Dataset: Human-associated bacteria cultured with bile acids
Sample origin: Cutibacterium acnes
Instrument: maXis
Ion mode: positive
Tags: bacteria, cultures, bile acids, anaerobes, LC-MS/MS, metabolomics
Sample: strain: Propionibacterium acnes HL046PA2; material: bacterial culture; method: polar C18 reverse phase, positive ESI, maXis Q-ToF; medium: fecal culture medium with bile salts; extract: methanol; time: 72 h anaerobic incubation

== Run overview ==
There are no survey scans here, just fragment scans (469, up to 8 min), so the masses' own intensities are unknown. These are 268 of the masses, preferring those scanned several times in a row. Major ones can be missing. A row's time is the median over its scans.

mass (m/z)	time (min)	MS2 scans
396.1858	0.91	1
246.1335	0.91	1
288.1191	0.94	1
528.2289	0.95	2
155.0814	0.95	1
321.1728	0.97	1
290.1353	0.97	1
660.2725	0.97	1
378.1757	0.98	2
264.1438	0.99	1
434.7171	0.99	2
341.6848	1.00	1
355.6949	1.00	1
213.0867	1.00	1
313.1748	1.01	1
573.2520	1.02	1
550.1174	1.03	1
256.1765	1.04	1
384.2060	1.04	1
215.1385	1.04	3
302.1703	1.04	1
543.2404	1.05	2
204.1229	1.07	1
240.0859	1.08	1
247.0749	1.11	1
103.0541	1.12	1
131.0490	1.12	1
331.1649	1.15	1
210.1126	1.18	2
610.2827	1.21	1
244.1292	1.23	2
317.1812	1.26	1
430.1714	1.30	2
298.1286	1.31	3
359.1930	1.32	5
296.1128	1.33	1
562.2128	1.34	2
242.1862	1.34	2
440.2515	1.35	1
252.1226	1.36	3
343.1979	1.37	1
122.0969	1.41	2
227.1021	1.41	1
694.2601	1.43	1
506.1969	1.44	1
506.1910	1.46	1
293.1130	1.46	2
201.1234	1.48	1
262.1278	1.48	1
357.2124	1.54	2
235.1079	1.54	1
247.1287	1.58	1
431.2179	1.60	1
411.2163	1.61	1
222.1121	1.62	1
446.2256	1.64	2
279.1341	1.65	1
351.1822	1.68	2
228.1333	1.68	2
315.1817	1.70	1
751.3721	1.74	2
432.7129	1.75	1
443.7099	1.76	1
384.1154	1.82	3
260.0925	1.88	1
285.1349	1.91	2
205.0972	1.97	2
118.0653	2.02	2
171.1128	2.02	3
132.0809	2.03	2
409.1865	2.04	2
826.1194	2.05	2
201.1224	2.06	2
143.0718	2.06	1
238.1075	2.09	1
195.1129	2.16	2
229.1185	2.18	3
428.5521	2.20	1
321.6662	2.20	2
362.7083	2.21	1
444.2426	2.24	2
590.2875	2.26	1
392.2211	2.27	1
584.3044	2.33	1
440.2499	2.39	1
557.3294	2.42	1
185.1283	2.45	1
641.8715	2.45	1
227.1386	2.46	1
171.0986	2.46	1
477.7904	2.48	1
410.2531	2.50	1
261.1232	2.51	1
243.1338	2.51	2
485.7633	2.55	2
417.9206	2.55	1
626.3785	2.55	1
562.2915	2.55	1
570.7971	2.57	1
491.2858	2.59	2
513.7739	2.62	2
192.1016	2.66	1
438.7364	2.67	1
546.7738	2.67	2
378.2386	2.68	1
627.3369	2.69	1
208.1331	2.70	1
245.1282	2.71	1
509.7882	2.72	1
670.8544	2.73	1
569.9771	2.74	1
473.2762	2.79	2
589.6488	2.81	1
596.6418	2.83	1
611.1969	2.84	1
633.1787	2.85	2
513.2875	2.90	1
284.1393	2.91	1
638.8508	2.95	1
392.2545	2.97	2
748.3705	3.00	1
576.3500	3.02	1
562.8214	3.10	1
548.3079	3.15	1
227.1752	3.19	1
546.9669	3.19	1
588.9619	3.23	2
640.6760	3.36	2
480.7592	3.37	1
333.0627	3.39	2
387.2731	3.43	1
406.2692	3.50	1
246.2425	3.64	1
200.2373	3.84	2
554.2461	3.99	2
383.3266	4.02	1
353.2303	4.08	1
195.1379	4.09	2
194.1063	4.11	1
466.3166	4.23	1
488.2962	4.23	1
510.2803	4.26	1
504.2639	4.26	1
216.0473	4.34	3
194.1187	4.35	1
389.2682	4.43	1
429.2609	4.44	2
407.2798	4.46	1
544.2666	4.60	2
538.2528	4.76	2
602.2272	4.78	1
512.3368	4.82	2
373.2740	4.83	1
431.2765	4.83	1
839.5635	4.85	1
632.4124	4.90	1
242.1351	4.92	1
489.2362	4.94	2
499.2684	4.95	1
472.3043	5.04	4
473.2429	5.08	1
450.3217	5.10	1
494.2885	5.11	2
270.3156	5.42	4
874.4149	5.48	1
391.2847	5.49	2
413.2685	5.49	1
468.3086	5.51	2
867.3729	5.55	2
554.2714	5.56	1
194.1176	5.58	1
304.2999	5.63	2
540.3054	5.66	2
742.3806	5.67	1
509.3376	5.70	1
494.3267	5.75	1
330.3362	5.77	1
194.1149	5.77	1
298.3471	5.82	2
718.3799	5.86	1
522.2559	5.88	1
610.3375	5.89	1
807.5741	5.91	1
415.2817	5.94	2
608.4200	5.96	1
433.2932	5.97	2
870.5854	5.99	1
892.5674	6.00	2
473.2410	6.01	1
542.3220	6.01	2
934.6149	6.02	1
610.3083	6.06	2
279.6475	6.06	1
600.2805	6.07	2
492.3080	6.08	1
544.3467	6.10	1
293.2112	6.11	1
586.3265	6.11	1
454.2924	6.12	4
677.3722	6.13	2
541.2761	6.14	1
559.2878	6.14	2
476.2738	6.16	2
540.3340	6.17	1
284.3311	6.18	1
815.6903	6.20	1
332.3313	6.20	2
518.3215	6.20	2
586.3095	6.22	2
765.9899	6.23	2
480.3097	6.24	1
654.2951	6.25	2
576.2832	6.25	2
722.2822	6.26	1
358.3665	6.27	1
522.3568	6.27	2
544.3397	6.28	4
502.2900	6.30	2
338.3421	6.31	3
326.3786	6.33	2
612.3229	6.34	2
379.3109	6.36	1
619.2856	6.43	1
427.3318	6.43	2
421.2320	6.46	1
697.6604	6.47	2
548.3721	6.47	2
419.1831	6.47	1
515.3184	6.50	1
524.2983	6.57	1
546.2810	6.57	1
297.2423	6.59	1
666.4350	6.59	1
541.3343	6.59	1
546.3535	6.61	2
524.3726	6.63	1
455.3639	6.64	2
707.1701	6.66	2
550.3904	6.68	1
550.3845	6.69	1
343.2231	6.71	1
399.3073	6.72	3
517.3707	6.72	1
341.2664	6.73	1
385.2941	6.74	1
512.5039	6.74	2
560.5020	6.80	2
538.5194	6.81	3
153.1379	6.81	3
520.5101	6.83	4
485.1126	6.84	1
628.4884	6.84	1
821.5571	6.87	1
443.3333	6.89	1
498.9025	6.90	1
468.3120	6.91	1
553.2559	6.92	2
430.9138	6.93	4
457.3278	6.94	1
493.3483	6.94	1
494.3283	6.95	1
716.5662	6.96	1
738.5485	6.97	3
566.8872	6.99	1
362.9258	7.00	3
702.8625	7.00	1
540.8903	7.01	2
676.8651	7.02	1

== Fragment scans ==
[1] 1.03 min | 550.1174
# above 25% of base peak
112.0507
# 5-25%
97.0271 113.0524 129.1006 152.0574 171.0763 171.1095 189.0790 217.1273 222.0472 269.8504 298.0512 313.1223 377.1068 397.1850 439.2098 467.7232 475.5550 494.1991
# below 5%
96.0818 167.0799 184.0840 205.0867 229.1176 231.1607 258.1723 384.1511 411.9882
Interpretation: Tentatively Nc1ccn(C2OC(CO)C(OP(=O)(O)OCC3OC(n4ccc(=O)[nH]c4=O)C(O)C3O)C2O)c(=O)n1 or a related isomer (C18H24N5O13P, [M+H]+). Likely class: Pyrimidine nucleotides.
Ranked candidates for C18H24N5O13P [M+H]+: Nc1ccn(C2OC(CO)C(OP(=O)(O)OCC3OC(n4ccc(=O)[nH]c4=O)C(O)C3O)C2O)c(=O)n1 23%; Nc1ccn(C2OC(COP(=O)(O)OC3C(CO)OC(n4ccc(=O)[nH]c4=O)C3O)C(O)C2O)c(=O)n1 20%; Nc1ccn(C2OC(COP(=O)(O)OC3C(O)C(CO)OC3n3ccc(=O)[nH]c3=O)C(O)C2O)c(=O)n1 9%; Nc1ccn(C2OC(CO)C(OP(=O)(O)C(O)C3OC(n4ccc(=O)[nH]c4=O)C(O)C3O)C2O)c(=O)n1 5%; Nc1ccn(C2OC(CO)C(C(OP(=O)(O)O)C3OC(n4ccc(=O)[nH]c4=O)C(O)C3O)C2O)c(=O)n1 4%; other 39%
Peak assignments: 97.0271: C3H3N3O+•; 112.0507: C4H6N3O+; 171.0763: C7H11N2O3+; 184.0840: C4H15N3O3P+; 205.0867: C12H13O3+; 229.1176: C10H17N2O4+; 231.1607: C13H19N4+; 298.0512: C7H12N3O10+; 384.1511: C15H22N5O7+

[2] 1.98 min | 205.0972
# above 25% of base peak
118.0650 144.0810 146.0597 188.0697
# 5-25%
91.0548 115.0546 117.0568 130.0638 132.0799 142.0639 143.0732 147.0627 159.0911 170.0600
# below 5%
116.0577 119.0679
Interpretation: [M+H]+, C11H12N2O2, NC(Cc1c[nH]c2ccccc12)C(=O)O, Tryptophan [level 2].
Peak assignments: 91.0548: C7H7+; 115.0546: C9H7+; 117.0568: C8H7N+•; 118.0650: C8H8N+; 132.0799: C9H10N+; 143.0732: C10H9N+•; 144.0810: C10H10N+; 146.0597: C9H8NO+; 159.0911: C10H11N2+ tryptophan immonium; 170.0600: C11H8NO+; 188.0697: C11H10NO2+

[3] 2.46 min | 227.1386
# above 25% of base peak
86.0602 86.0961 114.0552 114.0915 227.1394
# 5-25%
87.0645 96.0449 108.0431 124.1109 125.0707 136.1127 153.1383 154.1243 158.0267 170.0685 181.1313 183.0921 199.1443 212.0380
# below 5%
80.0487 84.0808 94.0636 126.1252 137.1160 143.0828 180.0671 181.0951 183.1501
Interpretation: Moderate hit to cyclo(L-Leu-L-4-Hyp), CC(C)CC1NC(=O)C2CC(O)CN2C1=O; C11H18N2O3 as [M+H]+. The formula is firmer than the structure.
Peak assignments: 80.0487: C5H6N+; 86.0602: C4H8NO+; 86.0961: C5H12N+; 114.0552: C5H8NO2+; 114.0915: C6H12NO+; 136.1127: C9H14N+; 153.1383: C9H17N2+; 170.0685: C7H10N2O3+•; 183.1501: C10H19N2O+; 199.1443: C10H19N2O2+; 227.1394: C11H19N2O3+ precursor

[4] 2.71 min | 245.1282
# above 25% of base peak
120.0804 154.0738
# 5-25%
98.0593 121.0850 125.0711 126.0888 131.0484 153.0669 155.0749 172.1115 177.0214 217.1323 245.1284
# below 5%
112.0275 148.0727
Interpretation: Likely cyclo(L-Phe-D-Pro), O=C1NC(Cc2ccccc2)C(=O)N2CCCC12 or a close isomer (C14H16N2O2, [M+H]+). Likely class: Carboxylic acids and derivatives.
Peak assignments: 98.0593: C5H8NO+; 120.0804: C8H10N+; 125.0711: C6H9N2O+; 131.0484: C9H7O+; 154.0738: C7H10N2O2+•; 172.1115: C12H14N+; 245.1284: C14H17N2O2+ precursor

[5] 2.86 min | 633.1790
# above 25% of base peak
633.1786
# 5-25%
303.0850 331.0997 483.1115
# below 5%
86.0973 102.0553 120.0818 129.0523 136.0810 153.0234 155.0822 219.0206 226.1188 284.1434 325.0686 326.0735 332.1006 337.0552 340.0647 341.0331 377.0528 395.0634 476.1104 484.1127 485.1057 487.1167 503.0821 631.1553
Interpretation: Likely Hesperidin, COc1ccc(C2CC(=O)c3c(O)cc(OC4OC(COC5OC(C)C(O)C(O)C5O)C(O)C(O)C4O)cc3O2)cc1O or a close isomer (C28H34O15, [M+Na]+). Likely class: Flavonoids.
Ranked candidates for C28H34O15 [M+Na]+: Hesperidin, COc1ccc(C2CC(=O)c3c(O)cc(OC4OC(COC5OC(C)C(O)C(O)C5O)C(O)C(O)C4O)cc3O2)cc1O 29%; Neohesperidin, COc1ccc(C2CC(=O)c3c(O)cc(OC4OC(CO)C(O)C(O)C4OC4OC(C)C(O)C(O)C4O)cc3O2)cc1O 10%; COc1cc(C2CC(=O)c3c(O)cc(OC4OC(CO)C(O)C(O)C4OC4OC(C)C(O)C(O)C4O)cc3O2)ccc1O 4%; other 57%
Peak assignments: 129.0523: C4H10NaO3+; 325.0686: C16H14NaO6+; 331.0997: C12H20NaO9+; 337.0552: C15H13O9+; 340.0647: C11H16O12+•; 341.0331: C8H14NaO13+; 483.1115: C19H24NaO13+; 485.1057: C22H22NaO11+; 633.1786: C28H34NaO15+ precursor

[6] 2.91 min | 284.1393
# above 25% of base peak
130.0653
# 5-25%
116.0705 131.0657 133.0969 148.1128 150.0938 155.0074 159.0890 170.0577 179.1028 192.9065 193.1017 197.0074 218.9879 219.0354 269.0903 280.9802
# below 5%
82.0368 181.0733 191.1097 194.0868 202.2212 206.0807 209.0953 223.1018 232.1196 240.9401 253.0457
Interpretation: Likely cyclo(L-Trp-L-Pro), O=C1NC(Cc2c[nH]c3ccccc23)C(=O)N2CCCC12 or a close isomer (C16H17N3O2, [M+H]+).
Ranked candidates for C16H17N3O2 [M+H]+: cyclo(L-Trp-L-Pro), O=C1NC(Cc2c[nH]c3ccccc23)C(=O)N2CCCC12 38%; other 62%
Peak assignments: 116.0705: C5H10NO2+; 130.0653: C9H8N+; 148.1128: C10H14N+; 193.1017: C15H13+; 209.0953: C15H13O+

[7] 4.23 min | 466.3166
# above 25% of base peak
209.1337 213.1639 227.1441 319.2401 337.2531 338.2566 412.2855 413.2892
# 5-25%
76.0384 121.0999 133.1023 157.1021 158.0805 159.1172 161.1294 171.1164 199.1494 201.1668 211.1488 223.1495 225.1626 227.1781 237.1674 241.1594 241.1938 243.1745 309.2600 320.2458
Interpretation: Likely glycocholic acid, CC(CCC(=O)NCC(=O)O)C1CCC2C3C(O)CC4CC(O)CCC4(C)C3CC(O)C12C (C26H43NO6, [M+H]+).
Ranked candidates for C26H43NO6 [M+H]+: glycocholic acid, CC(CCC(=O)NCC(=O)O)C1CCC2C3C(O)CC4CC(O)CCC4(C)C3CC(O)C12C 87%; other 13%
Peak assignments: 76.0384: C2H6NO2+; 157.1021: C12H13+; 158.0805: C7H12NO3+; 159.1172: C12H15+; 171.1164: C13H15+; 211.1488: C16H19+; 213.1639: C16H21+; 241.1594: C17H21O+; 243.1745: C17H23O+; 337.2531: C24H33O+; 412.2855: C26H38NO3+

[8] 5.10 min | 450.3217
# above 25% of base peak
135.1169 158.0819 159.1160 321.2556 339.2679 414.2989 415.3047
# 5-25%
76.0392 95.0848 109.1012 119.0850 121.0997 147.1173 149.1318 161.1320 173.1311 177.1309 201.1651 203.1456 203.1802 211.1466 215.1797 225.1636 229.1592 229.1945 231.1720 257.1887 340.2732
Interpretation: [M+H]+ of C26H43NO5: Glycoursodeoxycholic acid, CC(CCC(=O)NCC(=O)O)C1CCC2C3C(O)CC4CC(O)CCC4(C)C3CCC12C, or an isomer much like it. Likely class: Steroids and steroid derivatives.
Ranked candidates for C26H43NO5 [M+H]+: Glycoursodeoxycholic acid, CC(CCC(=O)NCC(=O)O)C1CCC2C3C(O)CC4CC(O)CCC4(C)C3CCC12C 35%; glycodeoxycholic acid, CC(CCC(=O)NCC(=O)O)C1CCC2C3CCC4CC(O)CCC4(C)C3CC(O)C12C 10%; Glycohyodeoxycholic acid, CC(CCC(=O)NCC(=O)O)C1CCC2C3CC(O)C4CC(O)CCC4(C)C3CCC12C 5%; other 50%
Peak assignments: 76.0392: C2H6NO2+; 95.0848: C7H11+; 109.1012: C8H13+; 119.0850: C9H11+; 135.1169: C10H15+; 147.1173: C11H15+; 149.1318: C11H17+; 158.0819: C7H12NO3+; 159.1160: C12H15+; 161.1320: C12H17+; 203.1802: C15H23+; 215.1797: C16H23+; 225.1636: C17H21+; 229.1592: C16H21O+; 229.1945: C17H25+; 339.2679: C24H35O+; 414.2989: C26H40NO3+

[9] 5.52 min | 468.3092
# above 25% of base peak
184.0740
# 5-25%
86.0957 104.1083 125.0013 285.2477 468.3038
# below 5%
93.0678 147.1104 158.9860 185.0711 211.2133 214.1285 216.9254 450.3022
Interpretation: Lipid: LPC 14:0 (C22H46NO7P, [M+H]+).
Peak assignments: 86.0957: C5H12N+; 184.0740: C5H15NO4P+; 468.3038: C22H47NO7P+ precursor

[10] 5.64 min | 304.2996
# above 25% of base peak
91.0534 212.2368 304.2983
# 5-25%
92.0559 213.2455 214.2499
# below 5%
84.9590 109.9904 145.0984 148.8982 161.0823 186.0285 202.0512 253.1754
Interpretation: Likely Benzododecinium, CCCCCCCCCCCC[N+](C)(C)Cc1ccccc1 or a close isomer (C21H38N, [M]+). A better scan would help confirm this.
Peak assignments: 91.0534: C7H7+; 212.2368: C14H30N+; 304.2983: C21H38N+ precursor

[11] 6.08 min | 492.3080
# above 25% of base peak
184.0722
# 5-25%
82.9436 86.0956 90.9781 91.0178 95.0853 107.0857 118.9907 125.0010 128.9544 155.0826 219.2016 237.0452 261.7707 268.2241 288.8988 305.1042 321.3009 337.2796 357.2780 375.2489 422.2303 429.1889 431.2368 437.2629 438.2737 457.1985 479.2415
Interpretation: Likely the lipid LPC 16:2 (C24H46NO7P, [M+H]+).
Peak assignments: 86.0956: C5H12N+; 95.0853: C7H11+; 107.0857: C8H11+; 155.0826: C5H16O3P+; 422.2303: C19H37NO7P+

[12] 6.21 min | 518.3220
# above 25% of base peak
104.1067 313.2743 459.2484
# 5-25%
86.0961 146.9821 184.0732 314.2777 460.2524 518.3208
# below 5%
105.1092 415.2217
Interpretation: C24H50NO7P, [M+Na]+: LPC 16:0 or an isomer (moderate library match).
Peak assignments: 86.0961: C5H12N+; 104.1067: C5H14NO+; 146.9821: C2H5NaO4P+; 313.2743: C19H37O3+; 415.2217: C19H37NaO6P+; 459.2484: C21H41NaO7P+; 518.3208: C24H50NNaO7P+ precursor

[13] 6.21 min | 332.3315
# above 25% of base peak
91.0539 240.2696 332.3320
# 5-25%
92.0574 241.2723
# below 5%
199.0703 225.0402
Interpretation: [M]+ of C23H42N: Benzyl-dimethyl-tetradecylammonium, CCCCCCCCCCCCCC[N+](C)(C)Cc1ccccc1, or an isomer much like it.

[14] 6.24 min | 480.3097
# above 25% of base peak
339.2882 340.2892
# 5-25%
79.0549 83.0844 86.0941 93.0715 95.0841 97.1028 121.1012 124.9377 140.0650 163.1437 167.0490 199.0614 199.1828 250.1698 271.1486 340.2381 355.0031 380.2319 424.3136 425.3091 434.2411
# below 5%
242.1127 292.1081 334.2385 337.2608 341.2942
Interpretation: LPE 18:1, C23H46NO7P, [M+H]+; lysophosphatidylethanolamine by its class-specific fragments.
Peak assignments: 79.0549: C6H7+; 121.1012: C9H13+; 167.0490: C12H7O+; 334.2385: C20H32NO3+; 339.2882: C21H39O3+

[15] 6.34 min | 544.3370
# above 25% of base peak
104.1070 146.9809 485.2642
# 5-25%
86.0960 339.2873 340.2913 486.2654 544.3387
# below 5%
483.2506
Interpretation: C26H52NO7P, [M+Na]+: LPC 18:1 or an isomer (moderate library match).
Peak assignments: 86.0960: C5H12N+; 104.1070: C5H14NO+; 146.9809: C2H5NaO4P+; 339.2873: C19H40NaO3+; 485.2642: C23H43NaO7P+; 544.3387: C26H52NNaO7P+ precursor

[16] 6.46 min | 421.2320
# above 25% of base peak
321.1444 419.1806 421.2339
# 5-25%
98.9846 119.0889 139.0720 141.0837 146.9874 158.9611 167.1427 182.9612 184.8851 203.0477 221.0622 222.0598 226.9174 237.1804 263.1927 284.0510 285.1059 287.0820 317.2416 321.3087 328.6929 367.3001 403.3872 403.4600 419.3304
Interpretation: [M+Na]+ of C18H39O7P; best candidate, uncertain: Tri(butoxyethyl)phosphate, CCCCOCCOP(=O)(OCCOCCCC)OCCOCCCC.

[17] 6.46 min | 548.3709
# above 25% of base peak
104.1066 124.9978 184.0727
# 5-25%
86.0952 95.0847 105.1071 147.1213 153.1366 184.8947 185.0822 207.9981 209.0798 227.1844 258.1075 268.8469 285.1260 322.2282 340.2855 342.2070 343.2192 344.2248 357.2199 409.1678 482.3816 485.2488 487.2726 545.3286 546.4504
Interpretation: Level 3: LPC 20:2 | C28H54NO7P | [M+H]+. The chain is known only by its carbons and double bonds.
Peak assignments: 95.0847: C7H11+; 104.1066: C5H14NO+; 184.0727: C5H15NO4P+; 340.2855: C20H38NO3+; 357.2199: C19H34O4P+

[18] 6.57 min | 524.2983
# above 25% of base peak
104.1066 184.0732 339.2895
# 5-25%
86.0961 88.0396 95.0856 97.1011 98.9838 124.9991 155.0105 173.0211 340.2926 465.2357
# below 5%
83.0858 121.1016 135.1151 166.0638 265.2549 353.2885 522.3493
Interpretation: Lipid LPS 18:1 (C24H46NO9P, [M+H]+); chains and positions are not fixed.
Peak assignments: 83.0858: C6H11+; 86.0961: C5H12N+; 88.0396: C3H6NO2+; 95.0856: C7H11+; 97.1011: C7H13+; 98.9838: H4O4P+; 104.1066: C5H14NO+; 121.1016: C9H13+; 124.9991: C2H6O4P+; 155.0105: C3H8O5P+; 173.0211: C3H10O6P+; 184.0732: C5H15NO4P+; 339.2895: C21H39O3+

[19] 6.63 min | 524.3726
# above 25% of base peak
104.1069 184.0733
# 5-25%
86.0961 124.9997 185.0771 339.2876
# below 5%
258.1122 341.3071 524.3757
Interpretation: Fragments are those of a lysophosphatidylcholine. Mass fits LPC 18:0, C26H54NO7P, as [M+H]+.
Peak assignments: 86.0961: C5H12N+; 104.1069: C5H14NO+; 124.9997: C2H6O4P+; 184.0733: C5H15NO4P+; 524.3757: C26H55NO7P+ precursor

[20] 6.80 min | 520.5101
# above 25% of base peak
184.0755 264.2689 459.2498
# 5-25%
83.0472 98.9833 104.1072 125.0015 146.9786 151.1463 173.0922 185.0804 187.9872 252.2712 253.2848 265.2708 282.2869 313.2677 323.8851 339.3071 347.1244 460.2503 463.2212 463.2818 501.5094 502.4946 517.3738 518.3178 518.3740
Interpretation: Level 3: Cer 18:1;O2/16:0 | C34H67NO3 | [M+H-H2O]+.
Peak assignments: 264.2689: C18H34N+

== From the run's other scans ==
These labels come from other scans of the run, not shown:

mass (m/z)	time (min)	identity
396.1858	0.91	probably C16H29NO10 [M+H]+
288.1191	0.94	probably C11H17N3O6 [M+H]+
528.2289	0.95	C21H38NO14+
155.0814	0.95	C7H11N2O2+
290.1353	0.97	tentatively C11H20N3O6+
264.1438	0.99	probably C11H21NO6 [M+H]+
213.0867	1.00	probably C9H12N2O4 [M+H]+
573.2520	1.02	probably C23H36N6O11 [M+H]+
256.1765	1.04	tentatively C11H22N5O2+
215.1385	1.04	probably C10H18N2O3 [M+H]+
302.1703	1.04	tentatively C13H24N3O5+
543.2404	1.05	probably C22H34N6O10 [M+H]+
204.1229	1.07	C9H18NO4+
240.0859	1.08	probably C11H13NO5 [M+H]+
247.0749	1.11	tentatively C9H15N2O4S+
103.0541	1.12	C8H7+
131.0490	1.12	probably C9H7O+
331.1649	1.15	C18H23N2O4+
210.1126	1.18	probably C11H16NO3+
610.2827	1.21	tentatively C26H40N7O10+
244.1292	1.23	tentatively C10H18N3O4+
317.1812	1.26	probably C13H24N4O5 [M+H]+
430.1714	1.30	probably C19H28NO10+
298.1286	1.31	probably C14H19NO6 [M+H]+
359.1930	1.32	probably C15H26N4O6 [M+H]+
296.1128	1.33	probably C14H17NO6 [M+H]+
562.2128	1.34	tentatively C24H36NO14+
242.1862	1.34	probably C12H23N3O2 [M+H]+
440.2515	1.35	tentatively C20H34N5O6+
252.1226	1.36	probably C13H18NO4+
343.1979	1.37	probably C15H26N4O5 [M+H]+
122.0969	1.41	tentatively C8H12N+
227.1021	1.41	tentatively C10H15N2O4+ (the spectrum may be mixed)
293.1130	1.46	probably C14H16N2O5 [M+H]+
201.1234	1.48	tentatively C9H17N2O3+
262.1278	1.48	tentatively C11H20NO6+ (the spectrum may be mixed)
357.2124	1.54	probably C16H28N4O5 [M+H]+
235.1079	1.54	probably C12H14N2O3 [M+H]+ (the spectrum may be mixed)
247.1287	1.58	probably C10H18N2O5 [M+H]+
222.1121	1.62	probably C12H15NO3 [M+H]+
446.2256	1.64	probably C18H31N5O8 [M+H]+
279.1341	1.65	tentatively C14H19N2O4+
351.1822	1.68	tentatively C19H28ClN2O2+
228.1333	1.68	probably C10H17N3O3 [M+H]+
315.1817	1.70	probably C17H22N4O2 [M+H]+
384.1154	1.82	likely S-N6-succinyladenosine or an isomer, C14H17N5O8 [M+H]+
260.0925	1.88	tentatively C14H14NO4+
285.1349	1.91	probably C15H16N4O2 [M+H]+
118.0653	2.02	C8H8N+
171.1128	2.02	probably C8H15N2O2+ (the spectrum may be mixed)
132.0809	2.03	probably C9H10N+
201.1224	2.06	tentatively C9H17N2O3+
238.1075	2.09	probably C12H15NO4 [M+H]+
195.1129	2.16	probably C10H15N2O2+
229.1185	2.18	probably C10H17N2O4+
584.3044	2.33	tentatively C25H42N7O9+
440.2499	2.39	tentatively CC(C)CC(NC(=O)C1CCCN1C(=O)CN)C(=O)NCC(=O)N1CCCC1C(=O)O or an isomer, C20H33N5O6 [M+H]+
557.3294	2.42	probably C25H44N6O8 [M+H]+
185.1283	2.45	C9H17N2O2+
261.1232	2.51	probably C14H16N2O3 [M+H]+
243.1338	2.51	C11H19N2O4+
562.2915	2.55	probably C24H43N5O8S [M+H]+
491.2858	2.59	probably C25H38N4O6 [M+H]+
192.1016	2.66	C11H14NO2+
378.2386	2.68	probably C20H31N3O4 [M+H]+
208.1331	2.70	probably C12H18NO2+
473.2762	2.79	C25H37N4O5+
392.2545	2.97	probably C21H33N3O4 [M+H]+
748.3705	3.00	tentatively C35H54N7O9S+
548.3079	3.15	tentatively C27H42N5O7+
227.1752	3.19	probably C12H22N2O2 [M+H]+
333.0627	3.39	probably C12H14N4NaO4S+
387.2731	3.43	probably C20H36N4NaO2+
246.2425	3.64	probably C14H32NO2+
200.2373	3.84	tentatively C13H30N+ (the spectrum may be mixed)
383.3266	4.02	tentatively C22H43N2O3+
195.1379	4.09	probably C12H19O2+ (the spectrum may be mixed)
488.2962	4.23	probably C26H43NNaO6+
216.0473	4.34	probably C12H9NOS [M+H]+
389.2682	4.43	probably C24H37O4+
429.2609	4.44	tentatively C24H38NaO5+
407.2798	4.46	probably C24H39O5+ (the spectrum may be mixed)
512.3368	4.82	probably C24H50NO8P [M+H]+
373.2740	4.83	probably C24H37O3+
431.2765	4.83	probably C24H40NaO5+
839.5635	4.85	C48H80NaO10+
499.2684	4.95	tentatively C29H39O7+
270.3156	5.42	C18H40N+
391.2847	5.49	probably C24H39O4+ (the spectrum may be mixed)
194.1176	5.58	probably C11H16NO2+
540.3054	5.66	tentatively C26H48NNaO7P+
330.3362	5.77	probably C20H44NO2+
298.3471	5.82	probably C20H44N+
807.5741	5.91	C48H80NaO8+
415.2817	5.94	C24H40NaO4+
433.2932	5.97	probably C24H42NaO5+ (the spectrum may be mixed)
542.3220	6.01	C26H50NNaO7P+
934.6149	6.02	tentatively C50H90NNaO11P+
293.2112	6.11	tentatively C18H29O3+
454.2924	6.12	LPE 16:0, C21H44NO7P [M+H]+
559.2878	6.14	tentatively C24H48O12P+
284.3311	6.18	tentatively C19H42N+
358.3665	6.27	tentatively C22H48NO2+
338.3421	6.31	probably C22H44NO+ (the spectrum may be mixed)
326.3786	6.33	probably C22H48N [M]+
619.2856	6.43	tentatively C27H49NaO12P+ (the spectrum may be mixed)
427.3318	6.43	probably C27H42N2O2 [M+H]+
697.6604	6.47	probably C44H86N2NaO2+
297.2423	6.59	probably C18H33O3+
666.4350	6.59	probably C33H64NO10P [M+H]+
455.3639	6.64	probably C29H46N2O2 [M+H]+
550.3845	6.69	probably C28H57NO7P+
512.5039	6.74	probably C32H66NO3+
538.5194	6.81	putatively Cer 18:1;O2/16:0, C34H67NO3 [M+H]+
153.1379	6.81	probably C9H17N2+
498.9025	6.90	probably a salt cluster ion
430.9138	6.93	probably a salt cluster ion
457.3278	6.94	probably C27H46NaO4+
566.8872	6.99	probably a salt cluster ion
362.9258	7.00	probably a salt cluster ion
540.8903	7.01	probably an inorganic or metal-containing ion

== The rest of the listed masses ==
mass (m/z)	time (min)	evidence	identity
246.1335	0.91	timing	probably [M+H-H2O]+ of the molecule that gives 264.1438 (C11H21NO6)
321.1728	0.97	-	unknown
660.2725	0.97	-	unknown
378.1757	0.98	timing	probably [M+H-H2O]+ of the molecule that gives 396.1858 (C16H29NO10)
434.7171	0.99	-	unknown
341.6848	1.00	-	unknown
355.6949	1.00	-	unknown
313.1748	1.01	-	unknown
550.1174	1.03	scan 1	tentatively Nc1ccn(C2OC(CO)C(OP(=O)(O)OCC3OC(n4ccc(=O)[nH]c4=O)C(O)C3O)C2O)c(=O)n1 or an isomer, C18H24N5O13P [M+H]+
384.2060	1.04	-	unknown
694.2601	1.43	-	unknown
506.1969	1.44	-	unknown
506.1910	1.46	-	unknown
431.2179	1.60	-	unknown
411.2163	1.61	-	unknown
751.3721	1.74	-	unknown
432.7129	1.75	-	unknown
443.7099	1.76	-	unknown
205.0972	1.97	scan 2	putatively Tryptophan, C11H12N2O2 [M+H]+
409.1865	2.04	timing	probably [2M+H]+ of the molecule that gives 205.0972 (putatively Tryptophan)
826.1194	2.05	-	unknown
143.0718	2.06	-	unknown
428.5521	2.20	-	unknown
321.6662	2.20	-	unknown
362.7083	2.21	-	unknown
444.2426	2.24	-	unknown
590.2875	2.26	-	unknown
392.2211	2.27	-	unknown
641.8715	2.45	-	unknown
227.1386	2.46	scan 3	tentatively cyclo(L-Leu-L-4-Hyp) or an isomer, C11H18N2O3 [M+H]+
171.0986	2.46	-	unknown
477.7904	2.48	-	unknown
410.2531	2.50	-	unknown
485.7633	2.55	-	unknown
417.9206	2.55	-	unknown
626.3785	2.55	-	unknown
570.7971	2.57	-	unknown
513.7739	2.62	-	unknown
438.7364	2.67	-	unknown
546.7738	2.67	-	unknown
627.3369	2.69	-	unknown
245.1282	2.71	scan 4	likely cyclo(L-Phe-D-Pro) or an isomer, C14H16N2O2 [M+H]+
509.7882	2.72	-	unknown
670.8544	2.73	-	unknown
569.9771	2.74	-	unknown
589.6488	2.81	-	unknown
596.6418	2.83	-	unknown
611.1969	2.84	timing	probably [M+H]+ of the molecule that gives 633.1787 (likely Hesperidin or an isomer)
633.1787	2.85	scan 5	likely Hesperidin or an isomer, C28H34O15 [M+Na]+
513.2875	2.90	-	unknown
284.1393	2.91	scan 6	likely cyclo(L-Trp-L-Pro) or an isomer, C16H17N3O2 [M+H]+
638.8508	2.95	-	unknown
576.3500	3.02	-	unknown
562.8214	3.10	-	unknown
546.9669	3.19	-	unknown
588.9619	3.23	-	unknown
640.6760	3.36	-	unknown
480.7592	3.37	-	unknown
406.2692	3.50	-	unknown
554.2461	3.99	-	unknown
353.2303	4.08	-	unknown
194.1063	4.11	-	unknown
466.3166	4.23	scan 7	likely glycocholic acid, C26H43NO6 [M+H]+
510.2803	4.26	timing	probably [M+2Na-H]+ of the molecule that gives 466.3166 (likely glycocholic acid)
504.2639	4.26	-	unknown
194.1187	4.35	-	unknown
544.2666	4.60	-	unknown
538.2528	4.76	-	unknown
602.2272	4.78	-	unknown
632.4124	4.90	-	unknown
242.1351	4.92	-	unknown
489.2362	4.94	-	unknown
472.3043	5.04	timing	probably [M+Na]+ of the molecule that gives 450.3217 (Glycoursodeoxycholic acid or an isomer)
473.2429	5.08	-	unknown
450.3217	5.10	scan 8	Glycoursodeoxycholic acid or an isomer, C26H43NO5 [M+H]+
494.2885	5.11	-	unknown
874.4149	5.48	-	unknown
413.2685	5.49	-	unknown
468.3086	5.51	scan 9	LPC 14:0, C22H46NO7P [M+H]+
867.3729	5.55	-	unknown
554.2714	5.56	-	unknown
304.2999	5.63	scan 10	likely Benzododecinium or an isomer, C21H38N [M]+, usually a lab contaminant
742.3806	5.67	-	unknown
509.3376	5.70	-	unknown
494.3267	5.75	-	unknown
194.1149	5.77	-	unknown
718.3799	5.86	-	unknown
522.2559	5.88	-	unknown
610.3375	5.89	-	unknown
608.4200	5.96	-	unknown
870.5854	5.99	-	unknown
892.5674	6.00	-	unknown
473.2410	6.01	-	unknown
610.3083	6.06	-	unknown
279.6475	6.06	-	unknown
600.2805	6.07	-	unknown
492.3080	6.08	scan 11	likely LPC 16:2, C24H46NO7P [M+H]+
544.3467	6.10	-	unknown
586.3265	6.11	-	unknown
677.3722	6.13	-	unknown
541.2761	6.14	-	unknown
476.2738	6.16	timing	probably [M+Na]+ of the molecule that gives 454.2924 (LPE 16:0)
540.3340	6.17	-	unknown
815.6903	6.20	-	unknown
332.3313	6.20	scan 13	likely Benzyl-dimethyl-tetradecylammonium or an isomer, C23H42N [M]+, usually a lab contaminant
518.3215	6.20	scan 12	tentatively LPC 16:0 or an isomer, C24H50NO7P [M+Na]+
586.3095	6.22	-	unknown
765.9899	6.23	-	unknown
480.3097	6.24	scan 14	LPE 18:1, C23H46NO7P [M+H]+
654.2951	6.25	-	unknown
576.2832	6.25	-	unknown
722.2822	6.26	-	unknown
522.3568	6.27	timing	probably [M+H]+ of the molecule that gives 544.3397 (tentatively LPC 18:1 or an isomer)
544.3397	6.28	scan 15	tentatively LPC 18:1 or an isomer, C26H52NO7P [M+Na]+
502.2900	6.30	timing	probably [M+Na]+ of the molecule that gives 480.3097 (LPE 18:1)
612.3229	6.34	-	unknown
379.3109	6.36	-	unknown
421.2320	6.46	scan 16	tentatively Tri(butoxyethyl)phosphate, C18H39O7P [M+Na]+, usually a lab contaminant
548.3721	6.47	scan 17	LPC 20:2, C28H54NO7P [M+H]+
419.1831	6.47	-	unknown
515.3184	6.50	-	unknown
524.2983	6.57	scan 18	LPS 18:1, C24H46NO9P [M+H]+
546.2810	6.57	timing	probably [M+Na]+ of the molecule that gives 524.2983 (LPS 18:1)
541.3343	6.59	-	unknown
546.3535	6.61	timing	probably [M+Na]+ of the molecule that gives 524.3726 (LPC 18:0)
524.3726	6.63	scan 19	LPC 18:0, C26H54NO7P [M+H]+
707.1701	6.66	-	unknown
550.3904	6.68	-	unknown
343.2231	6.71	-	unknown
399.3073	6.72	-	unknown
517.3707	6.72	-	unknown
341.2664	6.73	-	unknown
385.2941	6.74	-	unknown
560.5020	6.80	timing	probably [M+Na]+ of the molecule that gives 538.5194 (putatively Cer 18:1;O2/16:0)
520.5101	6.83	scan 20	Cer 18:1;O2/16:0, C34H67NO3 [M+H-H2O]+
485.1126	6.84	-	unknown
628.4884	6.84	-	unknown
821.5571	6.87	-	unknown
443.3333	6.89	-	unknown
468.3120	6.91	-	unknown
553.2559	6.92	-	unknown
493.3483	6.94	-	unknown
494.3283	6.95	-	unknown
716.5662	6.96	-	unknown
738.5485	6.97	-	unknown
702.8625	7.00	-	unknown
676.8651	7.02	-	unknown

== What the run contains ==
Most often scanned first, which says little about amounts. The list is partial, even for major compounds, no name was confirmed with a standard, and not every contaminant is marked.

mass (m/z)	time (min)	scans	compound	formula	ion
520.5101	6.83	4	Cer 18:1;O2/16:0	C34H67NO3	[M+H-H2O]+
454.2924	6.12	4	LPE 16:0	C21H44NO7P	[M+H]+
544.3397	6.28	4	tentatively LPC 18:1 or an isomer	C26H52NO7P	[M+Na]+
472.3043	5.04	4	Glycoursodeoxycholic acid or an isomer	C26H43NO5	probably [M+Na]+
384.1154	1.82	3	likely S-N6-succinyladenosine or an isomer	C14H17N5O8	[M+H]+
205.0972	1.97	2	putatively Tryptophan	C11H12N2O2	[M+H]+
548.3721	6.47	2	LPC 20:2	C28H54NO7P	[M+H]+
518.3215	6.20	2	tentatively LPC 16:0 or an isomer	C24H50NO7P	[M+Na]+
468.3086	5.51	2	LPC 14:0	C22H46NO7P	[M+H]+
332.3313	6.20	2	likely Benzyl-dimethyl-tetradecylammonium or an isomer, usually a lab contaminant	C23H42N	[M]+
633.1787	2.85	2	likely Hesperidin or an isomer	C28H34O15	[M+Na]+
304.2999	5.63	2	likely Benzododecinium or an isomer, usually a lab contaminant	C21H38N	[M]+
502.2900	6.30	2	LPE 18:1	C23H46NO7P	probably [M+Na]+
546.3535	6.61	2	LPC 18:0	C26H54NO7P	probably [M+Na]+
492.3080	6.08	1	likely LPC 16:2	C24H46NO7P	[M+H]+
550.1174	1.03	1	tentatively Nc1ccn(C2OC(CO)C(OP(=O)(O)OCC3OC(n4ccc(=O)[nH]c4=O)C(O)C3O)C2O)c(=O)n1 or an isomer	C18H24N5O13P	[M+H]+
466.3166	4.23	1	likely glycocholic acid	C26H43NO6	[M+H]+
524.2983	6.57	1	LPS 18:1	C24H46NO9P	[M+H]+
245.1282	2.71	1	likely cyclo(L-Phe-D-Pro) or an isomer	C14H16N2O2	[M+H]+
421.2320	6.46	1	tentatively Tri(butoxyethyl)phosphate, usually a lab contaminant	C18H39O7P	[M+Na]+
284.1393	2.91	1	likely cyclo(L-Trp-L-Pro) or an isomer	C16H17N3O2	[M+H]+
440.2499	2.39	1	tentatively CC(C)CC(NC(=O)C1CCCN1C(=O)CN)C(=O)NCC(=O)N1CCCC1C(=O)O or an isomer	C20H33N5O6	[M+H]+
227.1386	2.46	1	tentatively cyclo(L-Leu-L-4-Hyp) or an isomer	C11H18N2O3	[M+H]+